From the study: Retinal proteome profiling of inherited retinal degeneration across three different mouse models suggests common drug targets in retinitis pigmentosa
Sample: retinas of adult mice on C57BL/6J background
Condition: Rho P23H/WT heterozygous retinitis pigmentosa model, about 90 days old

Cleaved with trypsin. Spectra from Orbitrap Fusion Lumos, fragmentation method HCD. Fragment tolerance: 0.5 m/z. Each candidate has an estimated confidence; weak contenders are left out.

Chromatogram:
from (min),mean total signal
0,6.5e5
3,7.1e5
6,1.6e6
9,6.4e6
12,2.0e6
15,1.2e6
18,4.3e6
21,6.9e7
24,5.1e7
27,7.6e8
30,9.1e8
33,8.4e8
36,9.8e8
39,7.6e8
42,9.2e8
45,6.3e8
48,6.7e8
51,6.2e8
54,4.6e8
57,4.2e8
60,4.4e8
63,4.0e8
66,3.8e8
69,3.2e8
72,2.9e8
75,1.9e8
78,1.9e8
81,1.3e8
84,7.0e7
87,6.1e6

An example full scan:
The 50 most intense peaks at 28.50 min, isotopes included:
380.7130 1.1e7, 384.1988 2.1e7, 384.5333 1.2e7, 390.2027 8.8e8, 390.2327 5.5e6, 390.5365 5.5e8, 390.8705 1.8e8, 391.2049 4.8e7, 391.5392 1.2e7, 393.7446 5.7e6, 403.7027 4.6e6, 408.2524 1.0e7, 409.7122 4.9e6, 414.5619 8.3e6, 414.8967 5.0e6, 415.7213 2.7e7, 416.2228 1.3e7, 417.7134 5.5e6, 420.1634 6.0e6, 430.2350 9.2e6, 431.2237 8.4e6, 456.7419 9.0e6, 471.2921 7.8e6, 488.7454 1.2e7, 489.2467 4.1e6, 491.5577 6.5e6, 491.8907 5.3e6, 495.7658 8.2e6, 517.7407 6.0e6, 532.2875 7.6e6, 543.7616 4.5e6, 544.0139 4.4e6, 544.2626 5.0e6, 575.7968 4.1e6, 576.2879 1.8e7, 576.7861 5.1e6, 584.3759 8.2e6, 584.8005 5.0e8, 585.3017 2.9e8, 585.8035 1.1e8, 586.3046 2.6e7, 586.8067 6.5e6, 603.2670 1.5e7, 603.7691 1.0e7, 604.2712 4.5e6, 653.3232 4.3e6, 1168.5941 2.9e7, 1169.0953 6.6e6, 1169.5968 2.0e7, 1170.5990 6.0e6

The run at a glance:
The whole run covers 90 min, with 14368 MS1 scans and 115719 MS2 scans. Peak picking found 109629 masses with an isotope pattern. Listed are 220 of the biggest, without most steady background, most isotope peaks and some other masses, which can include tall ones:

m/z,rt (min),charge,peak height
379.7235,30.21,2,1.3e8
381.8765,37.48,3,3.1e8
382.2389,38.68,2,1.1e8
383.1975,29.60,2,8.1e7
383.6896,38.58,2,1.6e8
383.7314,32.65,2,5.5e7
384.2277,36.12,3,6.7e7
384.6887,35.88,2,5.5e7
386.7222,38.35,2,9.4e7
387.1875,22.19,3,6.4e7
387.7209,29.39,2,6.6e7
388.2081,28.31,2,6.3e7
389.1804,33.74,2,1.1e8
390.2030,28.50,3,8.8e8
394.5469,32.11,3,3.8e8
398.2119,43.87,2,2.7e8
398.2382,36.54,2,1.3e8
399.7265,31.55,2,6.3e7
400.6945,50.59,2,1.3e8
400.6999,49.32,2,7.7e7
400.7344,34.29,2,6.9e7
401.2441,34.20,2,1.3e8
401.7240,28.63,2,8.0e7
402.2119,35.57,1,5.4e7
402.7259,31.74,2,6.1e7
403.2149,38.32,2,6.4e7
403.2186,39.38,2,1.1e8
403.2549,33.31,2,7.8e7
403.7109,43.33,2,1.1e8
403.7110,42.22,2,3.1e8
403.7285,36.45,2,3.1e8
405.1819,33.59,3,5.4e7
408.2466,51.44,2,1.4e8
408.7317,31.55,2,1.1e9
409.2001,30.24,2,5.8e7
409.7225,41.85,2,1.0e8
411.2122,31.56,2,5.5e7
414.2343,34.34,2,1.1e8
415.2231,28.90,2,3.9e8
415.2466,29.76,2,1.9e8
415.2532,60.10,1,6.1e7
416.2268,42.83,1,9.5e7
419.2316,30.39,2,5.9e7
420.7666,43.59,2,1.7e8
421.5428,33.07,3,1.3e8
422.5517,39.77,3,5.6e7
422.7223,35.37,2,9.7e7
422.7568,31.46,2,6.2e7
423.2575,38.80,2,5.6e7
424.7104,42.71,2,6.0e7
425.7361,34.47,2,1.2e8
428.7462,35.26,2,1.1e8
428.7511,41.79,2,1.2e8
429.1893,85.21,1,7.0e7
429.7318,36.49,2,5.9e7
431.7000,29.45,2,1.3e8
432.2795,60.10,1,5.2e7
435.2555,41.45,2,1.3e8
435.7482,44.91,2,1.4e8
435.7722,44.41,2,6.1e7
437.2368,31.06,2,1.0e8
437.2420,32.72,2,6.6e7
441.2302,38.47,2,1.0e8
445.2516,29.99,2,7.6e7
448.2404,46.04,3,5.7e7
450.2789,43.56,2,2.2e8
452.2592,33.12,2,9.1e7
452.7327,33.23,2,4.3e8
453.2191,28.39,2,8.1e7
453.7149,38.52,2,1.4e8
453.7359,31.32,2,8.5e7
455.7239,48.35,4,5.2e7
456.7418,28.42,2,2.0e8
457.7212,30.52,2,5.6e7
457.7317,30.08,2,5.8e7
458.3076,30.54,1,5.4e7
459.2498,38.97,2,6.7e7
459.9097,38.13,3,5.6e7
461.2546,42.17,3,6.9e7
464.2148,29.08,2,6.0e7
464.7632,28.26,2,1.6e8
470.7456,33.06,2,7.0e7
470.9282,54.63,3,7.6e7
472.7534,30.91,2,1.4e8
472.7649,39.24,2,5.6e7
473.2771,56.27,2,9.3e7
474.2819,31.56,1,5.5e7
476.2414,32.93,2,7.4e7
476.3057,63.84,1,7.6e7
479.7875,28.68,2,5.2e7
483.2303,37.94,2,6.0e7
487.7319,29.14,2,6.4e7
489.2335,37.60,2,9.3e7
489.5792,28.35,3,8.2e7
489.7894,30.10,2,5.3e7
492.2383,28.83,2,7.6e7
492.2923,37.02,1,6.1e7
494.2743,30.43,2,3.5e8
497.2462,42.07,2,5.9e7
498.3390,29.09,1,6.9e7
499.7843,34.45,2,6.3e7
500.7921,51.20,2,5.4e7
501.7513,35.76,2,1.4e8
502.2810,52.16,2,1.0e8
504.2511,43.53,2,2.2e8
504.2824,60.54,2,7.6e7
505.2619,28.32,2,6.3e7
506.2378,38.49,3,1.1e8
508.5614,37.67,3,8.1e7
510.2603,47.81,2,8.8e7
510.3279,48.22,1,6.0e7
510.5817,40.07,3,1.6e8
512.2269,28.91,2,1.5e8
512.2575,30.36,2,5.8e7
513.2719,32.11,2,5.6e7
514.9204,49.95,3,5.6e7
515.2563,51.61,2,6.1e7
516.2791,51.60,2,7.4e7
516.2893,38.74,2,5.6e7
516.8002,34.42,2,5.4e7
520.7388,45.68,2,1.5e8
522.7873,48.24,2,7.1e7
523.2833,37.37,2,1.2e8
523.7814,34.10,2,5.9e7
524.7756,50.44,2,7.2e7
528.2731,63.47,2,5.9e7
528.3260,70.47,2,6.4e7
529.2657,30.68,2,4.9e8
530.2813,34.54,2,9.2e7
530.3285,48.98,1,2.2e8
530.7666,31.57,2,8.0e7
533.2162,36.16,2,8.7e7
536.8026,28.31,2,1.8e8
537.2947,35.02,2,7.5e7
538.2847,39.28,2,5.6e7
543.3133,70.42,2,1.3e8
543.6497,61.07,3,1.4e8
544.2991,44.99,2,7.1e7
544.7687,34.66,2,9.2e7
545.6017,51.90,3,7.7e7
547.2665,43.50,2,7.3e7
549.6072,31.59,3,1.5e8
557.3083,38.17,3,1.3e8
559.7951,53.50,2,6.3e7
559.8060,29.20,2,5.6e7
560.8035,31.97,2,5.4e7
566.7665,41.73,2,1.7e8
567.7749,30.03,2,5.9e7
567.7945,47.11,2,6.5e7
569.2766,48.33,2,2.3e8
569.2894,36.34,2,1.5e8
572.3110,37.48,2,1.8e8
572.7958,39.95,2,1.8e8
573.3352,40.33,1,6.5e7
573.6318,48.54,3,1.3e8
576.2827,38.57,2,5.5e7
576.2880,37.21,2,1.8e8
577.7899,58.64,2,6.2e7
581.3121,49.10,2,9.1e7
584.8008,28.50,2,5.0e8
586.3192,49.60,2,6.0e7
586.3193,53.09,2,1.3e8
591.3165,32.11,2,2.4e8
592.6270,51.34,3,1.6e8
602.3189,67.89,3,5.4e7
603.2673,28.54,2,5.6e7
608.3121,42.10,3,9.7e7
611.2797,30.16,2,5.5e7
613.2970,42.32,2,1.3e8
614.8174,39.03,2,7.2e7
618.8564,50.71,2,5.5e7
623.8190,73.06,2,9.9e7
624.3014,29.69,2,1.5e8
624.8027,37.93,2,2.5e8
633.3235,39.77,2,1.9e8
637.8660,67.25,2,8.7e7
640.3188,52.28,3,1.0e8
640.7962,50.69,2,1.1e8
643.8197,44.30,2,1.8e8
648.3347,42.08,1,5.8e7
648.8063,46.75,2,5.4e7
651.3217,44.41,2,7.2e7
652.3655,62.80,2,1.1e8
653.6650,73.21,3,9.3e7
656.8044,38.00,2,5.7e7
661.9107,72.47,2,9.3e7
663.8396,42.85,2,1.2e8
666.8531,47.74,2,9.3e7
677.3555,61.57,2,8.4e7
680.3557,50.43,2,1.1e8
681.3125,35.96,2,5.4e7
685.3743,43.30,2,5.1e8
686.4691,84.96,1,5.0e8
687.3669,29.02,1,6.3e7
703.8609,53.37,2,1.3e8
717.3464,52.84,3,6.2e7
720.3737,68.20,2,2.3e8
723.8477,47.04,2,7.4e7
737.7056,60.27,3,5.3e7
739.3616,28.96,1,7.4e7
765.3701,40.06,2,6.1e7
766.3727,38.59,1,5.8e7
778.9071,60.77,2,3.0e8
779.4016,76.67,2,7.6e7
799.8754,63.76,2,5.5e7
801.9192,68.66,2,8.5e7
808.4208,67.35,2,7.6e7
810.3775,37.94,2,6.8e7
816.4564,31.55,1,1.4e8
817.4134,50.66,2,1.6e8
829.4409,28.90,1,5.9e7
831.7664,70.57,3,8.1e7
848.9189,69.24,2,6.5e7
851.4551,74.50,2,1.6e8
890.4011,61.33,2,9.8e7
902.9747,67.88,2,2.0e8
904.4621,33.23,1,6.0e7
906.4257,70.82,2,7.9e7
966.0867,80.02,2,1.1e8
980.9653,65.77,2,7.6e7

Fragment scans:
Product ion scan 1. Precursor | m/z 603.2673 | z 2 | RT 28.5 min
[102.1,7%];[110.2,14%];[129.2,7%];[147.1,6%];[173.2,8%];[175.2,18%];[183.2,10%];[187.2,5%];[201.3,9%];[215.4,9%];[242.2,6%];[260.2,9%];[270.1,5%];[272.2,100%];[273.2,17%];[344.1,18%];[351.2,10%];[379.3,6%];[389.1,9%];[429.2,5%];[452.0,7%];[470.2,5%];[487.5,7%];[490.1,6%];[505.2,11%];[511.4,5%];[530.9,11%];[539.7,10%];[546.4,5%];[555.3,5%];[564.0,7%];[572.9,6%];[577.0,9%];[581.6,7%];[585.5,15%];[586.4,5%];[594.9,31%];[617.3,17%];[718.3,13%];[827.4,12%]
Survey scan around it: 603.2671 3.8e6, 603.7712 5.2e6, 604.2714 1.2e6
Matched peaks: y1 = 175.2, y2 = 272.2, y5 = 617.3, y6 = 718.3, b2 = 201.3, b2-18 = 183.2, b5-18 = 470.2, a1 = 102.1, a2 = 173.2
Suggested sequence: EAEGTTTEDPR
Confidence: 0.99

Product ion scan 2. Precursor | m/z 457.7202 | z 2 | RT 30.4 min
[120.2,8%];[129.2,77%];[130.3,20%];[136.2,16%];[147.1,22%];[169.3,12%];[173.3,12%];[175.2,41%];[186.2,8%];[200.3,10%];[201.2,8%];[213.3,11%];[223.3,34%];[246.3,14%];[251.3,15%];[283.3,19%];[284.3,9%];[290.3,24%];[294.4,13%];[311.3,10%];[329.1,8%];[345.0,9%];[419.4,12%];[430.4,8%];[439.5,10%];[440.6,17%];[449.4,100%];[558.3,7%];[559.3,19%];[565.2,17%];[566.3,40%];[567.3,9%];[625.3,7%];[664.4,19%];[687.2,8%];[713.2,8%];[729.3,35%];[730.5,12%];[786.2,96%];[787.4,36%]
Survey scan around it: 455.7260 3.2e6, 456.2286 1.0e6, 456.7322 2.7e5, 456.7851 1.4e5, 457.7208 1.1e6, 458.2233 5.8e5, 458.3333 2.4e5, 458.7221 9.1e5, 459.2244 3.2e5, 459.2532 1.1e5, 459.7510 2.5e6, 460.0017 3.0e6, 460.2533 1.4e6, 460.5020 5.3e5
Matched peaks: y1 = 175.2, y2 = 290.3, y3 = 419.4, y4 = 566.3, y5 = 729.3, y6 = 786.2, b2 = 186.2, b5 = 625.3, b2-17 = 169.3, F immonium = 120.2, Y immonium = 136.2, y4+i = 567.3, y6+i = 787.4
Suggested sequence: KGYFEDR
Confidence: 0.99

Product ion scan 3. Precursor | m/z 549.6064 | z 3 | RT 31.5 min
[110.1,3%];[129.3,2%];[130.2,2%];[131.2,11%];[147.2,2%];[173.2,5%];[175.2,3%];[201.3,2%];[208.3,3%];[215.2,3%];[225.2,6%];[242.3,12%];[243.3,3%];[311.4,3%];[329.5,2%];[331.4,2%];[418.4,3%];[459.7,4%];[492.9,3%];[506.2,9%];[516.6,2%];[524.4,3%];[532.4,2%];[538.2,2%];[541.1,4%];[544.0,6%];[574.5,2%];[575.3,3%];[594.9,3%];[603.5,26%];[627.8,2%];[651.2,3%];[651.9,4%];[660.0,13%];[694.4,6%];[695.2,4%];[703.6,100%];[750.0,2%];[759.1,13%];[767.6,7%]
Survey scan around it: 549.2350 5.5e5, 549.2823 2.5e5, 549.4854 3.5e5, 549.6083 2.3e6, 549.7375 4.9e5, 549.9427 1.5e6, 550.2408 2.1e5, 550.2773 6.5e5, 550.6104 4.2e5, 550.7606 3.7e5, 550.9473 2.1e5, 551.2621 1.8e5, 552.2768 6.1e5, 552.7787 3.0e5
Matched peaks: y1 = 175.2, y2 = 331.4, y7(2+) = 459.7, y8(2+) = 524.4, y10(2+) = 603.5, y11(2+) = 660.0, y13(2+) = 767.6, b2 = 242.3, y13-18(3+) = 506.2, b2-17 = 225.2, y12(2+) or y5 = 703.6
Suggested sequence: LQSIGTENTEENRR
Confidence: 0.99

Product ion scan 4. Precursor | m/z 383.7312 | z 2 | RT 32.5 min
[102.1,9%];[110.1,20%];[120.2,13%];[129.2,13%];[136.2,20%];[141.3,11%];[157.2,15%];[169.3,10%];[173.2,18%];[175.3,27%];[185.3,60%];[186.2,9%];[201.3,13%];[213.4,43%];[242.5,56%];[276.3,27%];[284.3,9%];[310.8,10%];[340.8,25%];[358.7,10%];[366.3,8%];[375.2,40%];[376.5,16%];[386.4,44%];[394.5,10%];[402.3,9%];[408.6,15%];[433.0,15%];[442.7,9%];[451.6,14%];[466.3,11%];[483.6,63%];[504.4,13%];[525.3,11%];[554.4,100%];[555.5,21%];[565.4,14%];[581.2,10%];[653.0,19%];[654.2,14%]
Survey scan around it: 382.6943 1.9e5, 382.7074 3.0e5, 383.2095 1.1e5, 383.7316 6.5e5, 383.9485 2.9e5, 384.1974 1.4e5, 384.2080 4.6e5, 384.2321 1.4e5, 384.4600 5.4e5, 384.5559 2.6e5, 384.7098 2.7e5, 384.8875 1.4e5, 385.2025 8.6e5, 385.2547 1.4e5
Matched peaks: y1 = 175.3, y4 = 386.4, y5 = 483.6, y5(2+) = 242.5, y6 = 554.4, b2 = 213.4, b3 = 284.3, y1-18 = 157.2, y5-17 = 466.3, a2 = 185.3, prec-18(2+) = 375.2, y6+i = 555.5
Suggested sequence: IVAPPGGR
Confidence: 0.99

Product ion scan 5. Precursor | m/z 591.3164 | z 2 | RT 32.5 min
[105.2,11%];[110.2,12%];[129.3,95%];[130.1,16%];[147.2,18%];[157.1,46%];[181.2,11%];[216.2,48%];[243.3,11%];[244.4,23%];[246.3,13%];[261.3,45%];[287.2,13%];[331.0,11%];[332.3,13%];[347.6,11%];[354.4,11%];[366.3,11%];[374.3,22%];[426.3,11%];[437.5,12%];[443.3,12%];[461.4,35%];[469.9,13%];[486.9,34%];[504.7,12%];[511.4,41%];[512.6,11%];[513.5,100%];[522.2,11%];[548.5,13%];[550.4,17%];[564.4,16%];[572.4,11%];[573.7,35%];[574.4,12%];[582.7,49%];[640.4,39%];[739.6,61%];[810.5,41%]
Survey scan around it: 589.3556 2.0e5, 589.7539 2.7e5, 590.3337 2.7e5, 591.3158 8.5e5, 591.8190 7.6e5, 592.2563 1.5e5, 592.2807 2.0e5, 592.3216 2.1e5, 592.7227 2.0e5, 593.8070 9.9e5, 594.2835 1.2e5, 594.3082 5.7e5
Matched peaks: y1 = 147.2, y2 = 261.3, y3 = 374.3, y4 = 511.4, y5 = 640.4, y6 = 739.6, y7 = 810.5, y8(2+) = 469.9, y9(2+) = 513.5, b2 = 157.1, b5 = 443.3, y2-18 = 243.3, b5-17 = 426.3, a3 = 216.2, a2 or y1-18 = 129.3, prec-18(2+) = 582.7, H immonium = 110.2, y4+i = 512.6
Suggested sequence: GVSQAVEHINK
Confidence: 0.99

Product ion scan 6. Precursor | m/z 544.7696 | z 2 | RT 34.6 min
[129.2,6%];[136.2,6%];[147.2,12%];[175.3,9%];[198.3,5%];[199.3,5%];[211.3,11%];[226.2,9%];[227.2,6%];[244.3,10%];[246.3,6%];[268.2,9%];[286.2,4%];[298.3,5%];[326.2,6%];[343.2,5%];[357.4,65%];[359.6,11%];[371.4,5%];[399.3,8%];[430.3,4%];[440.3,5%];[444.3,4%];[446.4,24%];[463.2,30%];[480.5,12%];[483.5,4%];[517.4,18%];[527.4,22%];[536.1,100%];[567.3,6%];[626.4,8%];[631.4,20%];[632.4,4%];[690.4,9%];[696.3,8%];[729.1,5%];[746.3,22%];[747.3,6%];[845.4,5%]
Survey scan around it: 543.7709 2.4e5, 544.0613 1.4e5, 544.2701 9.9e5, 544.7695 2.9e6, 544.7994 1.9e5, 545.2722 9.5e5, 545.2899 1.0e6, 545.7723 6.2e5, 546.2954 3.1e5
Matched peaks: y1 = 175.3, y2 = 246.3, y3 = 359.6, y4 = 446.4, y5 = 517.4, y6 = 631.4, y7 = 746.3, y8 = 845.4, b2 = 244.3, b3 = 343.2, b2-18 = 226.2, b3-17 = 326.2, b4-18 = 440.3, b6-17 = 626.4, a4 = 430.3, prec-18(2+) = 536.1, y6+i = 632.4, y7+i = 747.3
Suggested sequence: QDVDNASLAR
Confidence: 0.99

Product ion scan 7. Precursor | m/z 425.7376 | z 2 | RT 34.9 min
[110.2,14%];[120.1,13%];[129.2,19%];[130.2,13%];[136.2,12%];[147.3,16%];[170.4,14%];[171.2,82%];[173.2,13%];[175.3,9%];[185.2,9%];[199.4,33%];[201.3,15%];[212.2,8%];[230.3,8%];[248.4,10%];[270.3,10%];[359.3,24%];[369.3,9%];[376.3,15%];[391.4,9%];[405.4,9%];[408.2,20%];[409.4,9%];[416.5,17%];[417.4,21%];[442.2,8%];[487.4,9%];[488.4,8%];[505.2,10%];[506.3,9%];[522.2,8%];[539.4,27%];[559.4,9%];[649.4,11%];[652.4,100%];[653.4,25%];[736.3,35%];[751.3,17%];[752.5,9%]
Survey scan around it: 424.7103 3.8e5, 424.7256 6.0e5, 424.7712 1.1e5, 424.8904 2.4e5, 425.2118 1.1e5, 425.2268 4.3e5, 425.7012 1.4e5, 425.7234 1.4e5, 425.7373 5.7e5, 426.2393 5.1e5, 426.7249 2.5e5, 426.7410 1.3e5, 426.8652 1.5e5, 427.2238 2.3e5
Matched peaks: y1 = 147.3, y2 = 248.4, y3 = 376.3, y4 = 505.2, y5 = 652.4, y6 = 751.3, b2 = 199.4, y1-18 = 129.2, y2-18 = 230.3, y3-17 = 359.3, a2 = 171.2, F immonium = 120.1, y5+i = 653.4, y6+i = 752.5
Suggested sequence: VVFEQTK
Confidence: 0.99

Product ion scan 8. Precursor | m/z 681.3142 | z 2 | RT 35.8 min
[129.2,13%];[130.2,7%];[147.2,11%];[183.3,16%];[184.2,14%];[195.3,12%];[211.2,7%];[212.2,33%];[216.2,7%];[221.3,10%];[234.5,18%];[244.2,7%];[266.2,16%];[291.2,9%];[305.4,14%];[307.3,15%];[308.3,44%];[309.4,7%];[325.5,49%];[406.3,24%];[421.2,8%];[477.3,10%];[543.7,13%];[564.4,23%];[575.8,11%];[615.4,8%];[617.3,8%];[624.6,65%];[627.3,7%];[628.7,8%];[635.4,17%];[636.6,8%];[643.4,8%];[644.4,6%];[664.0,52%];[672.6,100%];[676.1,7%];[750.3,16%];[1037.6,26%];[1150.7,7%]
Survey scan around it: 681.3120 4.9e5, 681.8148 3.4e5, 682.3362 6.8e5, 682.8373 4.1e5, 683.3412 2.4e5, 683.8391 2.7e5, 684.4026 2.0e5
Matched peaks: y1 = 147.2, y2 = 234.5, y3 = 305.4, y4 = 406.3, y5 = 477.3, y6 = 564.4, y7 = 635.4, y8 = 750.3, y11 = 1037.6, y12 = 1150.7, y12(2+) = 575.8, y13(2+) = 624.6, b2 = 212.2, b3 = 325.5, y1-18 = 129.2, y2-18 = 216.2, y13-18(2+) = 615.4, b2-17 = 195.3, b3-18 = 307.3, b3-17 = 308.3, prec-18(2+) = 672.6
Suggested sequence: NPLGDDDASATASK
Confidence: 0.99

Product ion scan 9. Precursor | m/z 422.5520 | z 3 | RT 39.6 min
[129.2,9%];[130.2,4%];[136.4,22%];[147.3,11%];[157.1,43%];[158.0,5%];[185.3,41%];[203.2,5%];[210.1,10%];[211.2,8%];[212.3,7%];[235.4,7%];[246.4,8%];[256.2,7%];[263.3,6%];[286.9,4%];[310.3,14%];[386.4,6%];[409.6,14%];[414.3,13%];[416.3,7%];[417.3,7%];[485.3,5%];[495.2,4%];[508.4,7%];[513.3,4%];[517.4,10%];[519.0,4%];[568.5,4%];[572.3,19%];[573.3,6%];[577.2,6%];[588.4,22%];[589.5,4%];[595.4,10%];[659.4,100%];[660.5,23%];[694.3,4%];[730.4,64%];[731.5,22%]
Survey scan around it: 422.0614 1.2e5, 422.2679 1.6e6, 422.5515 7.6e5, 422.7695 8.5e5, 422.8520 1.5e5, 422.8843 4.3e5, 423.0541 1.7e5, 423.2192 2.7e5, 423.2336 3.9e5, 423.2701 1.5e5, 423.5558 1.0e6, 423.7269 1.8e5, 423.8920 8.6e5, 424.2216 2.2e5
Matched peaks: y1 = 147.3, y2 = 310.3, y4(2+) = 286.9, b4 = 508.4, b5 = 595.4, Y immonium = 136.4
Suggested sequence: KESYSVYVYK
Confidence: 0.99

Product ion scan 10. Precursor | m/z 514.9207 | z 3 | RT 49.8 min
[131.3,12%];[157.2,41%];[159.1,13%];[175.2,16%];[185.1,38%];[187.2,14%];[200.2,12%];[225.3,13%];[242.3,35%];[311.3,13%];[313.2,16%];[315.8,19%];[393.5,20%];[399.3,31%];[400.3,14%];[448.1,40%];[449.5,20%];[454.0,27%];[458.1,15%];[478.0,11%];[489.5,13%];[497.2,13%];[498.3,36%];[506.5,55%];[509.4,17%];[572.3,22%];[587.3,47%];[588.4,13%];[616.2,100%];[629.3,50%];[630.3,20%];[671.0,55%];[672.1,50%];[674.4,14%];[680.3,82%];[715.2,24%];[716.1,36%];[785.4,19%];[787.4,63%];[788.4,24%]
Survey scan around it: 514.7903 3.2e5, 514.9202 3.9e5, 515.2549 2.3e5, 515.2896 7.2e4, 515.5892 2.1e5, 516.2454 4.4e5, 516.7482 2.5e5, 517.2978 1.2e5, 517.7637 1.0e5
Matched peaks: y1 = 175.2, y4 = 506.5, y8(2+) = 458.1, b5 = 498.3, b6 = 629.3, b9-18(2+) = 454.0, y3(2+) or b4(2+) = 185.1, y11(2+) or b12(2+) = 616.2, b6+i = 630.3
Suggested sequence: [Gln->pyro-Glu]-QVTGEMTPPLHGHR
Confidence: 0.50
Competing matches: something unlisted (0.50)

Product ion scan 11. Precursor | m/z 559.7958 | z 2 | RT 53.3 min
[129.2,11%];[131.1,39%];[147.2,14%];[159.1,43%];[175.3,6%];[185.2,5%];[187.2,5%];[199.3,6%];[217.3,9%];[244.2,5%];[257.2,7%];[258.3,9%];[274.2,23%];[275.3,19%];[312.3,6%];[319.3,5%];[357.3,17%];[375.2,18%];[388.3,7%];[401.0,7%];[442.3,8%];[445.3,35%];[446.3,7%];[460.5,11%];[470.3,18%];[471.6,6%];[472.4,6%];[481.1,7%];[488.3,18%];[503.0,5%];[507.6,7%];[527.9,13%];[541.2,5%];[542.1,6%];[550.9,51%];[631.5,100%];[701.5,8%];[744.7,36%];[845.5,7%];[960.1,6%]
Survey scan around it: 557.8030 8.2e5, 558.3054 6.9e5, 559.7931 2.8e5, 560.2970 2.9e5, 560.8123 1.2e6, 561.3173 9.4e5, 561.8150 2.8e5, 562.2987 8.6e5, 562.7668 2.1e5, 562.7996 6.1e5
Matched peaks: y1 = 147.2, y3 = 388.3, y4 = 445.3, y5 = 631.5, y6 = 744.7, y7 = 845.5, y8(2+) = 481.1, b3 = 274.2, b4 = 375.2, b5 = 488.3, y1-18 = 129.2, y2-18 = 257.2, y2-17 = 258.3, b4-18 = 357.3, b5-18 = 470.3, a2 = 131.1, prec-18(2+) = 550.9, y4+i = 446.3
Suggested sequence: SADTLWGIQK
Confidence: 0.99

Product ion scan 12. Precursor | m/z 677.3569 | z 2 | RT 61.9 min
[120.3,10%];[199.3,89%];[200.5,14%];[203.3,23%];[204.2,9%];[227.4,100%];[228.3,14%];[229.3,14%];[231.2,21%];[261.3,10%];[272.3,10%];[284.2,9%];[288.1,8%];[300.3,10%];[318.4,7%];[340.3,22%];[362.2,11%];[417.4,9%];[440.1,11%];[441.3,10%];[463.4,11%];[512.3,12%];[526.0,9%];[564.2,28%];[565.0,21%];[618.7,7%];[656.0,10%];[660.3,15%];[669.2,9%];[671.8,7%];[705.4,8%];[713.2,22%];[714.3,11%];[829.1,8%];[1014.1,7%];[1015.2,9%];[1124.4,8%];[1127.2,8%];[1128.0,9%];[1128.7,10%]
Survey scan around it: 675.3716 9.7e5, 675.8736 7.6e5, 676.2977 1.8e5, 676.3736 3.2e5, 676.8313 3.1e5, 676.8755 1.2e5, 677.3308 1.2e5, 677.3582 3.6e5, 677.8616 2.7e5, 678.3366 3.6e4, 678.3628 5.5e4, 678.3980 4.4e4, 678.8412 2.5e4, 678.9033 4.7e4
Matched peaks: y2 = 261.3, y3 = 362.2, y4 = 463.4, y6 = 713.2, b2 = 227.4, b3 = 340.3, a2 = 199.3, y6+i = 714.3
Suggested sequence: LIIWDSYTTNK
Confidence: 0.99

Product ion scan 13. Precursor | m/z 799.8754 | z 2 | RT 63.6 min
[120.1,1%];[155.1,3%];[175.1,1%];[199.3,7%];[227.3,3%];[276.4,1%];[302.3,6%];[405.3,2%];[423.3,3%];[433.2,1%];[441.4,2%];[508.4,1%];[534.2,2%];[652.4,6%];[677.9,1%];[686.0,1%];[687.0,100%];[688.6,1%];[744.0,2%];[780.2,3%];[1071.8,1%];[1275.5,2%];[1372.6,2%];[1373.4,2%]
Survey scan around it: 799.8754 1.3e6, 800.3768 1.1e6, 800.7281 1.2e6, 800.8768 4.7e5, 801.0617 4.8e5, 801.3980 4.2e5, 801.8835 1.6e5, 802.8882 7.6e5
Matched peaks: y1 = 175.1, y3 = 423.3, y6 = 652.4, y11 = 1275.5, y12 = 1372.6, y12(2+) = 687.0, b2 = 227.3, a2 = 199.3, F immonium = 120.1, y12+i = 1373.4
Suggested sequence: IIPGFMC[Carbamidomethyl]QGGDFTR
Confidence: 0.99

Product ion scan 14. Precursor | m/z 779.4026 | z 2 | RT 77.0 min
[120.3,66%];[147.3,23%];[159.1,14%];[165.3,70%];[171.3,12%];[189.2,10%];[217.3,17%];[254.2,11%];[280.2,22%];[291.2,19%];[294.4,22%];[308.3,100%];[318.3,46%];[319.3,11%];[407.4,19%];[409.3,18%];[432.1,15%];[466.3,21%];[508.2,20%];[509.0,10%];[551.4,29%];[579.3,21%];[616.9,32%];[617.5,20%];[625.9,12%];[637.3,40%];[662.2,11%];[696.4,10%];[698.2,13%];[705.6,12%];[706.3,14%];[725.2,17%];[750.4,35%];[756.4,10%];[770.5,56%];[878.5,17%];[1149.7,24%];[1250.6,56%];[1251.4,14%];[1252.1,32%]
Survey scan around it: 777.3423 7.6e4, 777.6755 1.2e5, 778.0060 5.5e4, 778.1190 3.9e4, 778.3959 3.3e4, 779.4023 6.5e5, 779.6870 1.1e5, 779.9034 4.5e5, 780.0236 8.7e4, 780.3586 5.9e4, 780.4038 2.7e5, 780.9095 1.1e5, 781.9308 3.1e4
Matched peaks: y1 = 147.3, y2 = 294.4, y3 = 407.4, y4 = 508.2, y5 = 637.3, y6 = 750.4, y7 = 878.5, y10 = 1149.7, y11 = 1250.6, y11(2+) = 625.9, y12(2+) = 706.3, b2 = 308.3, b3 = 409.3, b4 = 466.3, b5 = 579.3, a2 = 280.2, a5 = 551.4, prec-18(2+) = 770.5
Suggested sequence: FC[Carbamidomethyl]TGLTQIETLFK
Confidence: 0.99

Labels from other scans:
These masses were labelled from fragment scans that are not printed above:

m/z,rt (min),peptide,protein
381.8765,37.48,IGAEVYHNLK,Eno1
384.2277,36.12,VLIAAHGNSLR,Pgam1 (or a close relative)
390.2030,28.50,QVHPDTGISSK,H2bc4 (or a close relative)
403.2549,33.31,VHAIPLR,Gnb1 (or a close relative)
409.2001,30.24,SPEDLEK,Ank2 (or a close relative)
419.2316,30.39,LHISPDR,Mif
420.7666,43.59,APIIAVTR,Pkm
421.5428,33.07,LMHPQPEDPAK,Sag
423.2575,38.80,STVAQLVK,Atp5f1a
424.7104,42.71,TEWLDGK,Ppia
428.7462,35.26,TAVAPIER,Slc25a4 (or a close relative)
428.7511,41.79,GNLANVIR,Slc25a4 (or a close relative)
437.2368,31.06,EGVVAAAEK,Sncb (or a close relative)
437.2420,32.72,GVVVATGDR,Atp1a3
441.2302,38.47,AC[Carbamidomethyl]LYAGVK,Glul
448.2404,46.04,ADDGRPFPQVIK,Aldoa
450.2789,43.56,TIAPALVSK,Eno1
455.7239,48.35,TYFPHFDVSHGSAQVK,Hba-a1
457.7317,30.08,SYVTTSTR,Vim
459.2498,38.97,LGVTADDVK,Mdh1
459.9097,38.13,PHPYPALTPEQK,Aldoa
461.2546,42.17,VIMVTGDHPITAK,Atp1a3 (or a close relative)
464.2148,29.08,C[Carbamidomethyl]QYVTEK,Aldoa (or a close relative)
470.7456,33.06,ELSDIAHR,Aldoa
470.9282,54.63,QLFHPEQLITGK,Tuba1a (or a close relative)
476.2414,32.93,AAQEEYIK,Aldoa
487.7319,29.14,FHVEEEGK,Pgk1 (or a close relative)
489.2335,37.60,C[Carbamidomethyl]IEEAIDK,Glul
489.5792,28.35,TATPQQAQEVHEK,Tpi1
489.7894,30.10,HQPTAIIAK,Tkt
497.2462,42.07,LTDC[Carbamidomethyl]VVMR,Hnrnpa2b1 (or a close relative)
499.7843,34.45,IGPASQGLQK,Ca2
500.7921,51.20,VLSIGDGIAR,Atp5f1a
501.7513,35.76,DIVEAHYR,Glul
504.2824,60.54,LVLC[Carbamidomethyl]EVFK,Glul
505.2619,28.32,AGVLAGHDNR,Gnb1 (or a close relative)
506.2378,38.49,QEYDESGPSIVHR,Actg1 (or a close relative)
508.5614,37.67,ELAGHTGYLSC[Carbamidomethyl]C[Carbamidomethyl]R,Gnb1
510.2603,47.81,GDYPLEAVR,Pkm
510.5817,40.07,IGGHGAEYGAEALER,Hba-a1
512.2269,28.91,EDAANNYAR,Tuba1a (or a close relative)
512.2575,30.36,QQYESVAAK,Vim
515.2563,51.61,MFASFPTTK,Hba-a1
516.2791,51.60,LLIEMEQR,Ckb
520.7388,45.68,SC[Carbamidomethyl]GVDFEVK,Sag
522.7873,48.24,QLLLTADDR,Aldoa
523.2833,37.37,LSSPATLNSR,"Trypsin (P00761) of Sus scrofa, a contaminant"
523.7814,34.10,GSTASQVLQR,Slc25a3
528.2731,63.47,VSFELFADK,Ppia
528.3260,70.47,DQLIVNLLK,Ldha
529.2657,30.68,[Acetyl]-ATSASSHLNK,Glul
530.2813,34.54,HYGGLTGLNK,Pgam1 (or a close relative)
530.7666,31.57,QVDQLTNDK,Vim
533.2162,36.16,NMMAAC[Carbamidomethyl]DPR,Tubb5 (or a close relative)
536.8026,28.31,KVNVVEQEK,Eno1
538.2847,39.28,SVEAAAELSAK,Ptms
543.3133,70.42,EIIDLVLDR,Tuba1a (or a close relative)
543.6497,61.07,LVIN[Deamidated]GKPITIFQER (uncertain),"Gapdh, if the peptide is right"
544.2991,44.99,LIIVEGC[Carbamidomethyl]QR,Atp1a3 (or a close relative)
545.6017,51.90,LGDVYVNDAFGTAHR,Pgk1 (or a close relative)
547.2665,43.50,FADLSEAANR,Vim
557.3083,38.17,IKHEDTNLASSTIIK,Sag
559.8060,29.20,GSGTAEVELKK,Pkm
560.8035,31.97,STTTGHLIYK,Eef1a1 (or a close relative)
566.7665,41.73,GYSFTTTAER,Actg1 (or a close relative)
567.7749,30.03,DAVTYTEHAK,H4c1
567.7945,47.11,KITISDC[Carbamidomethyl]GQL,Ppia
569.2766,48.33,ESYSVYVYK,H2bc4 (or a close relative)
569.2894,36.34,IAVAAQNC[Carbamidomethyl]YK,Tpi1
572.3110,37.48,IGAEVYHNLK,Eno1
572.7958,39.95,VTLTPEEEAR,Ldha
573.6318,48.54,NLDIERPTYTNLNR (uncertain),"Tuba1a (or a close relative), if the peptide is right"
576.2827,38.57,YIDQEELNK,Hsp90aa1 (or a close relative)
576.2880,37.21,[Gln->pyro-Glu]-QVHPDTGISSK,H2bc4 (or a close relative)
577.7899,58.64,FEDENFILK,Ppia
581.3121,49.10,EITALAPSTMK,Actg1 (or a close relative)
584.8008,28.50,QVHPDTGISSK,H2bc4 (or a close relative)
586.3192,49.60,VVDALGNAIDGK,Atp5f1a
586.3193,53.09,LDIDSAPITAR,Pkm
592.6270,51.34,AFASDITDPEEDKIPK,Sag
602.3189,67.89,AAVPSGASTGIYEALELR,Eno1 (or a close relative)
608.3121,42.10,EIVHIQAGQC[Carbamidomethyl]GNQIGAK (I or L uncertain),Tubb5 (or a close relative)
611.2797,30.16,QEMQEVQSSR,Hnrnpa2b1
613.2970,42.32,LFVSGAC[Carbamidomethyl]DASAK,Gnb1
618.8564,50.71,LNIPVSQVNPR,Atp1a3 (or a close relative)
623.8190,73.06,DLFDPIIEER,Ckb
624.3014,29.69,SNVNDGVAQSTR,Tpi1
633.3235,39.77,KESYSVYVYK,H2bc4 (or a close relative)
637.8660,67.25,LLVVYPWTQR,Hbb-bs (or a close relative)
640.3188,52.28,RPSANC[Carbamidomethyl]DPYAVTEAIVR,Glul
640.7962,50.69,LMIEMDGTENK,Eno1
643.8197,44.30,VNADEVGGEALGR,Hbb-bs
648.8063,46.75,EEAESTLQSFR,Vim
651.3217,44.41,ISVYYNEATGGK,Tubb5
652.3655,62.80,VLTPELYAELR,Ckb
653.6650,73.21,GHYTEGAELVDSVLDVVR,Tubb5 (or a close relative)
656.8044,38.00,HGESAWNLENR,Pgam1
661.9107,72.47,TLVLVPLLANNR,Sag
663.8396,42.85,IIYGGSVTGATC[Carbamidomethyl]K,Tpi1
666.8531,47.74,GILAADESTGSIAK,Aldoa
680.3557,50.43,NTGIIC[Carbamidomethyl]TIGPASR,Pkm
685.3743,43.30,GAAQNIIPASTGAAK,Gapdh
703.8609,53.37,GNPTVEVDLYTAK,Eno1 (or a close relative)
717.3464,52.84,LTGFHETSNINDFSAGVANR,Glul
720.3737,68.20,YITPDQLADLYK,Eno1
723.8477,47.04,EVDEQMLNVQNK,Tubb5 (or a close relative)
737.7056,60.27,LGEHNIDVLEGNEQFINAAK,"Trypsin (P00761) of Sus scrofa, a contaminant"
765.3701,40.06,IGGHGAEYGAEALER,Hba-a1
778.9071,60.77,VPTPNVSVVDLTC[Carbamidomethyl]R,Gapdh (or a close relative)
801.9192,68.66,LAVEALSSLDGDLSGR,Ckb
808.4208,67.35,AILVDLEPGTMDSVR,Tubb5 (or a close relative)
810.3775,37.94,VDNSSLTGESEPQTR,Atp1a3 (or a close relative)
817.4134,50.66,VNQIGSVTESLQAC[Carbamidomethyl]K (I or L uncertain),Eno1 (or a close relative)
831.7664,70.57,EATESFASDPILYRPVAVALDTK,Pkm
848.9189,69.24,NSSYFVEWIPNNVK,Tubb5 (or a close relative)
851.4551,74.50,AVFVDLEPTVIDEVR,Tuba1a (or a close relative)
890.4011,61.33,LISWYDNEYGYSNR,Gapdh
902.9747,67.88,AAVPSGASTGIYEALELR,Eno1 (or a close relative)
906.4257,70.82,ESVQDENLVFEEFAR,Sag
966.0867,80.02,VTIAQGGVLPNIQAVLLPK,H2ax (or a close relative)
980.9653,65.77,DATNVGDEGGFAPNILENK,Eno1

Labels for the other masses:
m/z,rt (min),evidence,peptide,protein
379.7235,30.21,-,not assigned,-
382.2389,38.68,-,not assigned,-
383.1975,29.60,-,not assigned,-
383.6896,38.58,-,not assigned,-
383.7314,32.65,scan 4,IVAPPGGR,Dpysl2 (or a close relative)
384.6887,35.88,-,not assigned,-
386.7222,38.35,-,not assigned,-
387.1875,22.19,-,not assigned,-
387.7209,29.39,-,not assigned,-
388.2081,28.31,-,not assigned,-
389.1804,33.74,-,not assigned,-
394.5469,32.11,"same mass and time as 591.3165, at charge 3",GVSQAVEHINK,Eno1
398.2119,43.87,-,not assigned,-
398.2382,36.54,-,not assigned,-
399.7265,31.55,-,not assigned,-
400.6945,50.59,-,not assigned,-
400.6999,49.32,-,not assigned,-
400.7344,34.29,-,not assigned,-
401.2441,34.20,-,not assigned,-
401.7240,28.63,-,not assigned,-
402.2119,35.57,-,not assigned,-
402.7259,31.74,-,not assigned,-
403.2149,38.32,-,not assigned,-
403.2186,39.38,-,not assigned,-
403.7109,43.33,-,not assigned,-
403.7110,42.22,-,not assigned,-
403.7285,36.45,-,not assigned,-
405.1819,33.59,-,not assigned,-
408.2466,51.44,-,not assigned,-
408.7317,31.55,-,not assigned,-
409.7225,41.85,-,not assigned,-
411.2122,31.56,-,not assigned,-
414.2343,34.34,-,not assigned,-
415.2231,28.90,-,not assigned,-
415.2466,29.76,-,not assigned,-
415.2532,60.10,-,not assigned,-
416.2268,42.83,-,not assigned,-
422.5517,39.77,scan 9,KESYSVYVYK,H2bc4 (or a close relative)
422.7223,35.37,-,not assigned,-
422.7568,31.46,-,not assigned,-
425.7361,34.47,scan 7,VVFEQTK,Tpi1
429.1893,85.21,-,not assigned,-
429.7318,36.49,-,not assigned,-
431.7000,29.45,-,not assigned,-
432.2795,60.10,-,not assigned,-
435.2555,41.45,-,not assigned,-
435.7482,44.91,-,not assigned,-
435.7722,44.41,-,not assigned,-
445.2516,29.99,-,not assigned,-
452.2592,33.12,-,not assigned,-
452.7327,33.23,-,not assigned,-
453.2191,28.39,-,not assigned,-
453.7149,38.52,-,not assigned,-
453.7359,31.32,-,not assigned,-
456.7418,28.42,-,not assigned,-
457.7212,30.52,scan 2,KGYFEDR,Glul
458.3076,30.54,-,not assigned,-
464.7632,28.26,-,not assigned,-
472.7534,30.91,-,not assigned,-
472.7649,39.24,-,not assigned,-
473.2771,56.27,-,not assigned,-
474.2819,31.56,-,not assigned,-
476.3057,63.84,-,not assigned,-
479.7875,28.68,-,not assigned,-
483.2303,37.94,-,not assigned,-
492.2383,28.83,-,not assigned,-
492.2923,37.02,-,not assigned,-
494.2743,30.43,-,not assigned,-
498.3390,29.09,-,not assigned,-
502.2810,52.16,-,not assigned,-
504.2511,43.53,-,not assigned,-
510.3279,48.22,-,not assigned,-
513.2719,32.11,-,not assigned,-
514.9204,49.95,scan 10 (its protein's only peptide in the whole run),[Gln->pyro-Glu]-QVTGEMTPPLHGHR (uncertain),"Robo3, if the peptide is right (rests on one peptide)"
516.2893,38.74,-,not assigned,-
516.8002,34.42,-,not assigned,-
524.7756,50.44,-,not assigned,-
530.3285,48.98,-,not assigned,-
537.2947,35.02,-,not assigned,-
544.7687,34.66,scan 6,QDVDNASLAR,Vim
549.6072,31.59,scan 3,LQSIGTENTEENRR,Aldoa
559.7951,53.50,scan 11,SADTLWGIQK,Ldha
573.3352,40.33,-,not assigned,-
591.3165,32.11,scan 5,GVSQAVEHINK,Eno1
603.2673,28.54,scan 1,EAEGTTTEDPR,Mgarp
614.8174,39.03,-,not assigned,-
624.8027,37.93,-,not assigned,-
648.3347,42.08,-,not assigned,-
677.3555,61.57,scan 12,LIIWDSYTTNK,Gnb1 (or a close relative)
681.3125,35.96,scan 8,NPLGDDDASATASK,Rho
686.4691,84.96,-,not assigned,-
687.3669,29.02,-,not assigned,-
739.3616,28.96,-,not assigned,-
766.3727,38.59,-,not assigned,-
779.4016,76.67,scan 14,FC[Carbamidomethyl]TGLTQIETLFK,Ckb
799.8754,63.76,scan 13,IIPGFMC[Carbamidomethyl]QGGDFTR,Ppia
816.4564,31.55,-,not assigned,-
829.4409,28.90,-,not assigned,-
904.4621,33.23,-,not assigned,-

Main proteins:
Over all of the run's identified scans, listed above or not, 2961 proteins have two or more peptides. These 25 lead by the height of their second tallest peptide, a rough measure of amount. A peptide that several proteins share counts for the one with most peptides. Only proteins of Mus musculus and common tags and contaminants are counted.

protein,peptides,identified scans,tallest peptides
"Histone H2B type 1-C/E/G (H2bc4, Q6ZWY9) (or a close relative)",12,86,6.1e8 5.0e8 2.3e8
"Histone H2AX (H2ax, P27661)",9,29,5.7e8 4.2e8 1.1e8
"Glyceraldehyde-3-phosphate dehydrogenase (Gapdh, P16858)",49,242,5.1e8 3.0e8 1.8e8
"Alpha-enolase (Eno1, P17182)",47,280,2.4e8 2.3e8 2.2e8
"Actin, cytoplasmic 2 (Actg1, P63260)",33,127,2.9e8 1.7e8 1.4e8
"Tubulin alpha-1A chain (Tuba1a, P68369) (or a close relative)",48,162,1.6e8 1.5e8 1.3e8
"S-arrestin (Sag, P20443)",41,125,1.6e8 1.5e8 1.3e8
"Fructose-bisphosphate aldolase A (Aldoa, P05064)",36,103,1.7e8 1.5e8 9.3e7
"Triosephosphate isomerase (Tpi1, P17751)",23,63,1.5e8 1.5e8 1.2e8
"Glutamine synthetase (Glul, P15105)",28,98,4.9e8 1.4e8 1.0e8
"Pyruvate kinase PKM (Pkm, P52480)",59,195,1.7e8 1.3e8 1.1e8
"Guanine nucleotide-binding protein G(I)/G(S)/G(T) subunit beta-1 (Gnb1, P62874)",28,92,1.9e8 1.3e8 8.4e7
"Trypsin (P00761, Sus scrofa), a common contaminant",10,30,2.5e8 1.2e8 5.3e7
"ADP/ATP translocase 1 (Slc25a4, P48962)",21,41,1.2e8 1.1e8 7.3e7
"Beta-globin (Hbb-bs, A8DUK4)",18,56,1.8e8 1.0e8 8.7e7
"Creatine kinase B-type (Ckb, Q04447)",30,164,1.1e8 9.9e7 8.5e7
"Tubulin beta-5 chain (Tubb5, P99024)",46,167,1.1e8 9.7e7 9.5e7
"Vimentin (Vim, P20152)",45,112,9.2e7 8.0e7 7.3e7
"14-3-3 protein epsilon (Ywhae, P62259)",24,79,8.7e7 7.9e7 4.5e7
"L-lactate dehydrogenase A chain (Ldha, P06151)",25,75,1.8e8 7.6e7 6.4e7
"Phosphoglycerate mutase 1 (Pgam1, Q9DBJ1)",29,81,9.2e7 7.2e7 6.7e7
"Sodium/potassium-transporting ATPase subunit alpha-3 (Atp1a3, Q6PIC6)",56,132,7.1e7 6.9e7 6.8e7
"Phosphoglycerate kinase 1 (Pgk1, P09411)",40,108,7.7e7 6.4e7 4.7e7
"Peptidyl-prolyl cis-trans isomerase A (Ppia, P17742)",17,54,6.5e7 6.2e7 6.0e7
"Alpha globin 1 (Hba-a1, Q91VB8)",15,41,1.6e8 6.1e7 5.2e7

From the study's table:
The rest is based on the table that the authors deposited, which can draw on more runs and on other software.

== Retinal proteome of rhodopsin P23H heterozygous mice versus wild-type littermates ==

Whole retinas from mice carrying one copy of the P23H rhodopsin mutation were compared with those of wild-type littermates, all about three months old. P23H is a common human cause of autosomal dominant retinitis pigmentosa. The mutant rhodopsin misfolds, which stresses rods so that they die gradually, while cones are lost only later.

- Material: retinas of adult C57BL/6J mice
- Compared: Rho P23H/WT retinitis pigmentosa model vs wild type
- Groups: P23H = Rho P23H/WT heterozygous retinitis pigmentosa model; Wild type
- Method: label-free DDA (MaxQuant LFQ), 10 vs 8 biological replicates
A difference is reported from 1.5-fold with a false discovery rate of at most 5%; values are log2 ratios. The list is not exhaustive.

Of 2261 proteins tested, 29 were higher and 47 lower in “P23H” than in “Wild type”.

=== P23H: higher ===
- A2m, Alpha-2-macroglobulin-P [Q6GQT1] — +4.2
- Gfap, Glial fibrillary acidic protein [P03995] — +1.7
- Cd44, CD44 antigen [P15379] — +1.4
- Lamb2, Laminin subunit beta-2 [Q61292] — +1.3
- Plec, Plectin [Q9QXS1] — +1.2
- Flna, Filamin-A [Q8BTM8] — +1.1
- Clic1, Chloride intracellular channel protein 1 [Q9Z1Q5] — +1.1
- Tagln2, Transgelin-2 [Q9WVA4] — +1.1
- Parp1, Poly [ADP-ribose] polymerase [Q921K2] — +1.0
- Vwa5a, von Willebrand factor A domain-containing protein 5A [Q99KC8] — +0.9
- Aldh1l1, Cytosolic 10-formyltetrahydrofolate dehydrogenase [Q8R0Y6] — +0.9
- Cmpk2, UMP-CMP kinase 2, mitochondrial [Q3U5Q7] — +0.9
- Crym, Ketimine reductase mu-crystallin [O54983] — +0.9
- Lrp1, Prolow-density lipoprotein receptor-related protein 1 [Q91ZX7] — +0.8
- Plxnb2, Plexin-B2 [B2RXS4] — +0.8
- Dclk1, Serine/threonine-protein kinase DCLK1 [Q9JLM8] — +0.8
- Stat1, Signal transducer and activator of transcription 1 [P42225] — +0.7
- Chp1, Calcineurin B homologous protein 1 [P61022] — +0.7
- Ipo5, Importin-5 [Q8BKC5] — +0.7
- Kbtbd11, Kelch repeat and BTB domain-containing protein 11 [Q8BNW9] — +0.7
- Apoe, Apolipoprotein E [P08226] — +0.7
- Akap12, A-kinase anchor protein 12 [Q9WTQ5] — +0.7
- Crip2, Cysteine-rich protein 2 [Q9DCT8] — +0.7
- Cyrib, CYFIP-related Rac1 interactor B [Q921M7] — +0.6
- Oplah, 5-oxoprolinase [Q8K010] — +0.6
- Anxa5, Annexin A5 [P48036] — +0.6
- Plcb4, Phosphoinositide phospholipase C [Q91UZ1] — +0.6
- Fam234a, Protein FAM234A [Q8C0Z1] — +0.6

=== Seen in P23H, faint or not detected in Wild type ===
- Fgf2, Fibroblast growth factor 2 [P15655] — 9/10 replicates

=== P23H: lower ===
- Rho, Rhodopsin [P15409] — -2.2
- Slc24a1, Sodium/potassium/calcium exchanger 1 [Q91WD8] — -1.6
- Gnat1, Guanine nucleotide-binding protein G(t) subunit alpha-1 [P20612] — -1.4
- Tnfaip3, Tumor necrosis factor alpha-induced protein 3 [Q60769] — -1.4
- Rom1, Rod outer segment membrane protein 1 [P32958] — -1.3
- Abca4, Retinal-specific phospholipid-transporting ATPase ABCA4 [O35600] — -1.2
- Prph2, Peripherin-2 [P15499] — -1.2
- Bbs2, BBSome complex member BBS2 [Q9CWF6] — -1.2
- Gucy2f, Retinal guanylyl cyclase 2 [Q5SDA5] — -1.2
- Bbs7, BBSome complex member BBS7 [Q8K2G4] — -1.2
- Bbs1, BBSome complex member BBS1 [Q3V3N7] — -1.1
- Cngb1, Cyclic nucleotide-gated channel beta-1 [E1AZ71] — -1.1
- Rdh12, Retinol dehydrogenase 12 [Q8BYK4] — -1.0
- Gnb1, Guanine nucleotide-binding protein G(I)/G(S)/G(T) subunit beta-1 [P62874] — -0.9
- Agpat3, 1-acyl-sn-glycerol-3-phosphate acyltransferase gamma [Q9D517] — -0.9
- Pde6a, Rod cGMP-specific 3',5'-cyclic phosphodiesterase subunit alpha [P27664] — -0.9
- Rgs9bp, Regulator of G-protein signaling 9-binding protein [Q148R9] — -0.8
- Pde6b, Rod cGMP-specific 3',5'-cyclic phosphodiesterase subunit beta [P23440] — -0.8
- Cnga1, Cyclic nucleotide-gated channel alpha-1 [P29974] — -0.8
- Faim, Fas apoptotic inhibitory molecule 1 [Q9WUD8] — -0.8
- Rcvrn, Recoverin [P34057] — -0.8
- Me2, NAD-dependent malic enzyme, mitochondrial [Q99KE1] — -0.8
- Rgs9, Regulator of G-protein signaling 9 [O54828] — -0.8
- Grk1, Rhodopsin kinase GRK1 [Q9WVL4] — -0.8
- Dgke, Diacylglycerol kinase epsilon [Q9R1C6] — -0.8
- Guca1a, Guanylyl cyclase-activating protein 1 [P43081] — -0.7
- Esrrb, Steroid hormone receptor ERR2 [Q61539] — -0.7
- Lbhd1, LBH domain containing 1 [A0A087WPA0] — -0.7
- Rbp3, Retinol-binding protein 3 [P49194] — -0.7
- Gucy2e, Retinal guanylyl cyclase 1 [P52785] — -0.7
- Bbs9, Protein PTHB1 [Q811G0] — -0.7
- Slc4a7, Anion exchange protein [I1VGT5] — -0.7
- Elmod2, ELMO domain-containing protein 2 [Q8BGF6] — -0.7
- Polr2a, DNA-directed RNA polymerase II subunit RPB1 [P08775] — -0.7
- Dnajc9, DnaJ homolog subfamily C member 9 [Q91WN1] — -0.7
- Hmgb2, High mobility group protein B2 [P30681] — -0.7
- Mfge8, Lactadherin [P21956] — -0.7
- Nxnl1, Nucleoredoxin-like protein 1 [Q8VC33] — -0.7
- Hspa1a, Heat shock 70 kDa protein 1A [Q61696] — -0.7
- Hsbp1, Heat shock factor-binding protein 1 [Q9CQZ1] — -0.7
- Nr2e3, Photoreceptor-specific nuclear receptor [Q9QXZ7] — -0.7
- Tulp1, Tubby-related protein 1 [Q9Z273] — -0.6
- Dis3, Exosome complex exonuclease RRP44 [Q9CSH3] — -0.6
- Ide, Insulin-degrading enzyme [Q9JHR7] — -0.6
- Arl3, ADP-ribosylation factor-like protein 3 [Q9WUL7] — -0.6
- Ybx3, Y-box-binding protein 3 [Q9JKB3] — -0.6
- Hmgn2, Non-histone chromosomal protein HMG-17 [P09602] — -0.6

The lower proteins are mostly rod outer-segment and phototransduction components: rhodopsin, Rom1, peripherin-2, Abca4, Pde6a and Pde6b, the Cnga1 and Cngb1 channel subunits, Gnat1 and Grk1, along with the BBSome subunits Bbs1, Bbs2 and Bbs7 and the rod transcription factor Nr2e3. The higher proteins include reactive-glia and inflammation markers such as Gfap, Cd44, Stat1 and alpha-2-macroglobulin, and Fgf2 was detected only in the mutant retinas. Because rods make up most of the outer retina, their loss in bulk tissue makes rod proteins look lower and can make proteins of surviving inner-retina cells look higher without any change per cell.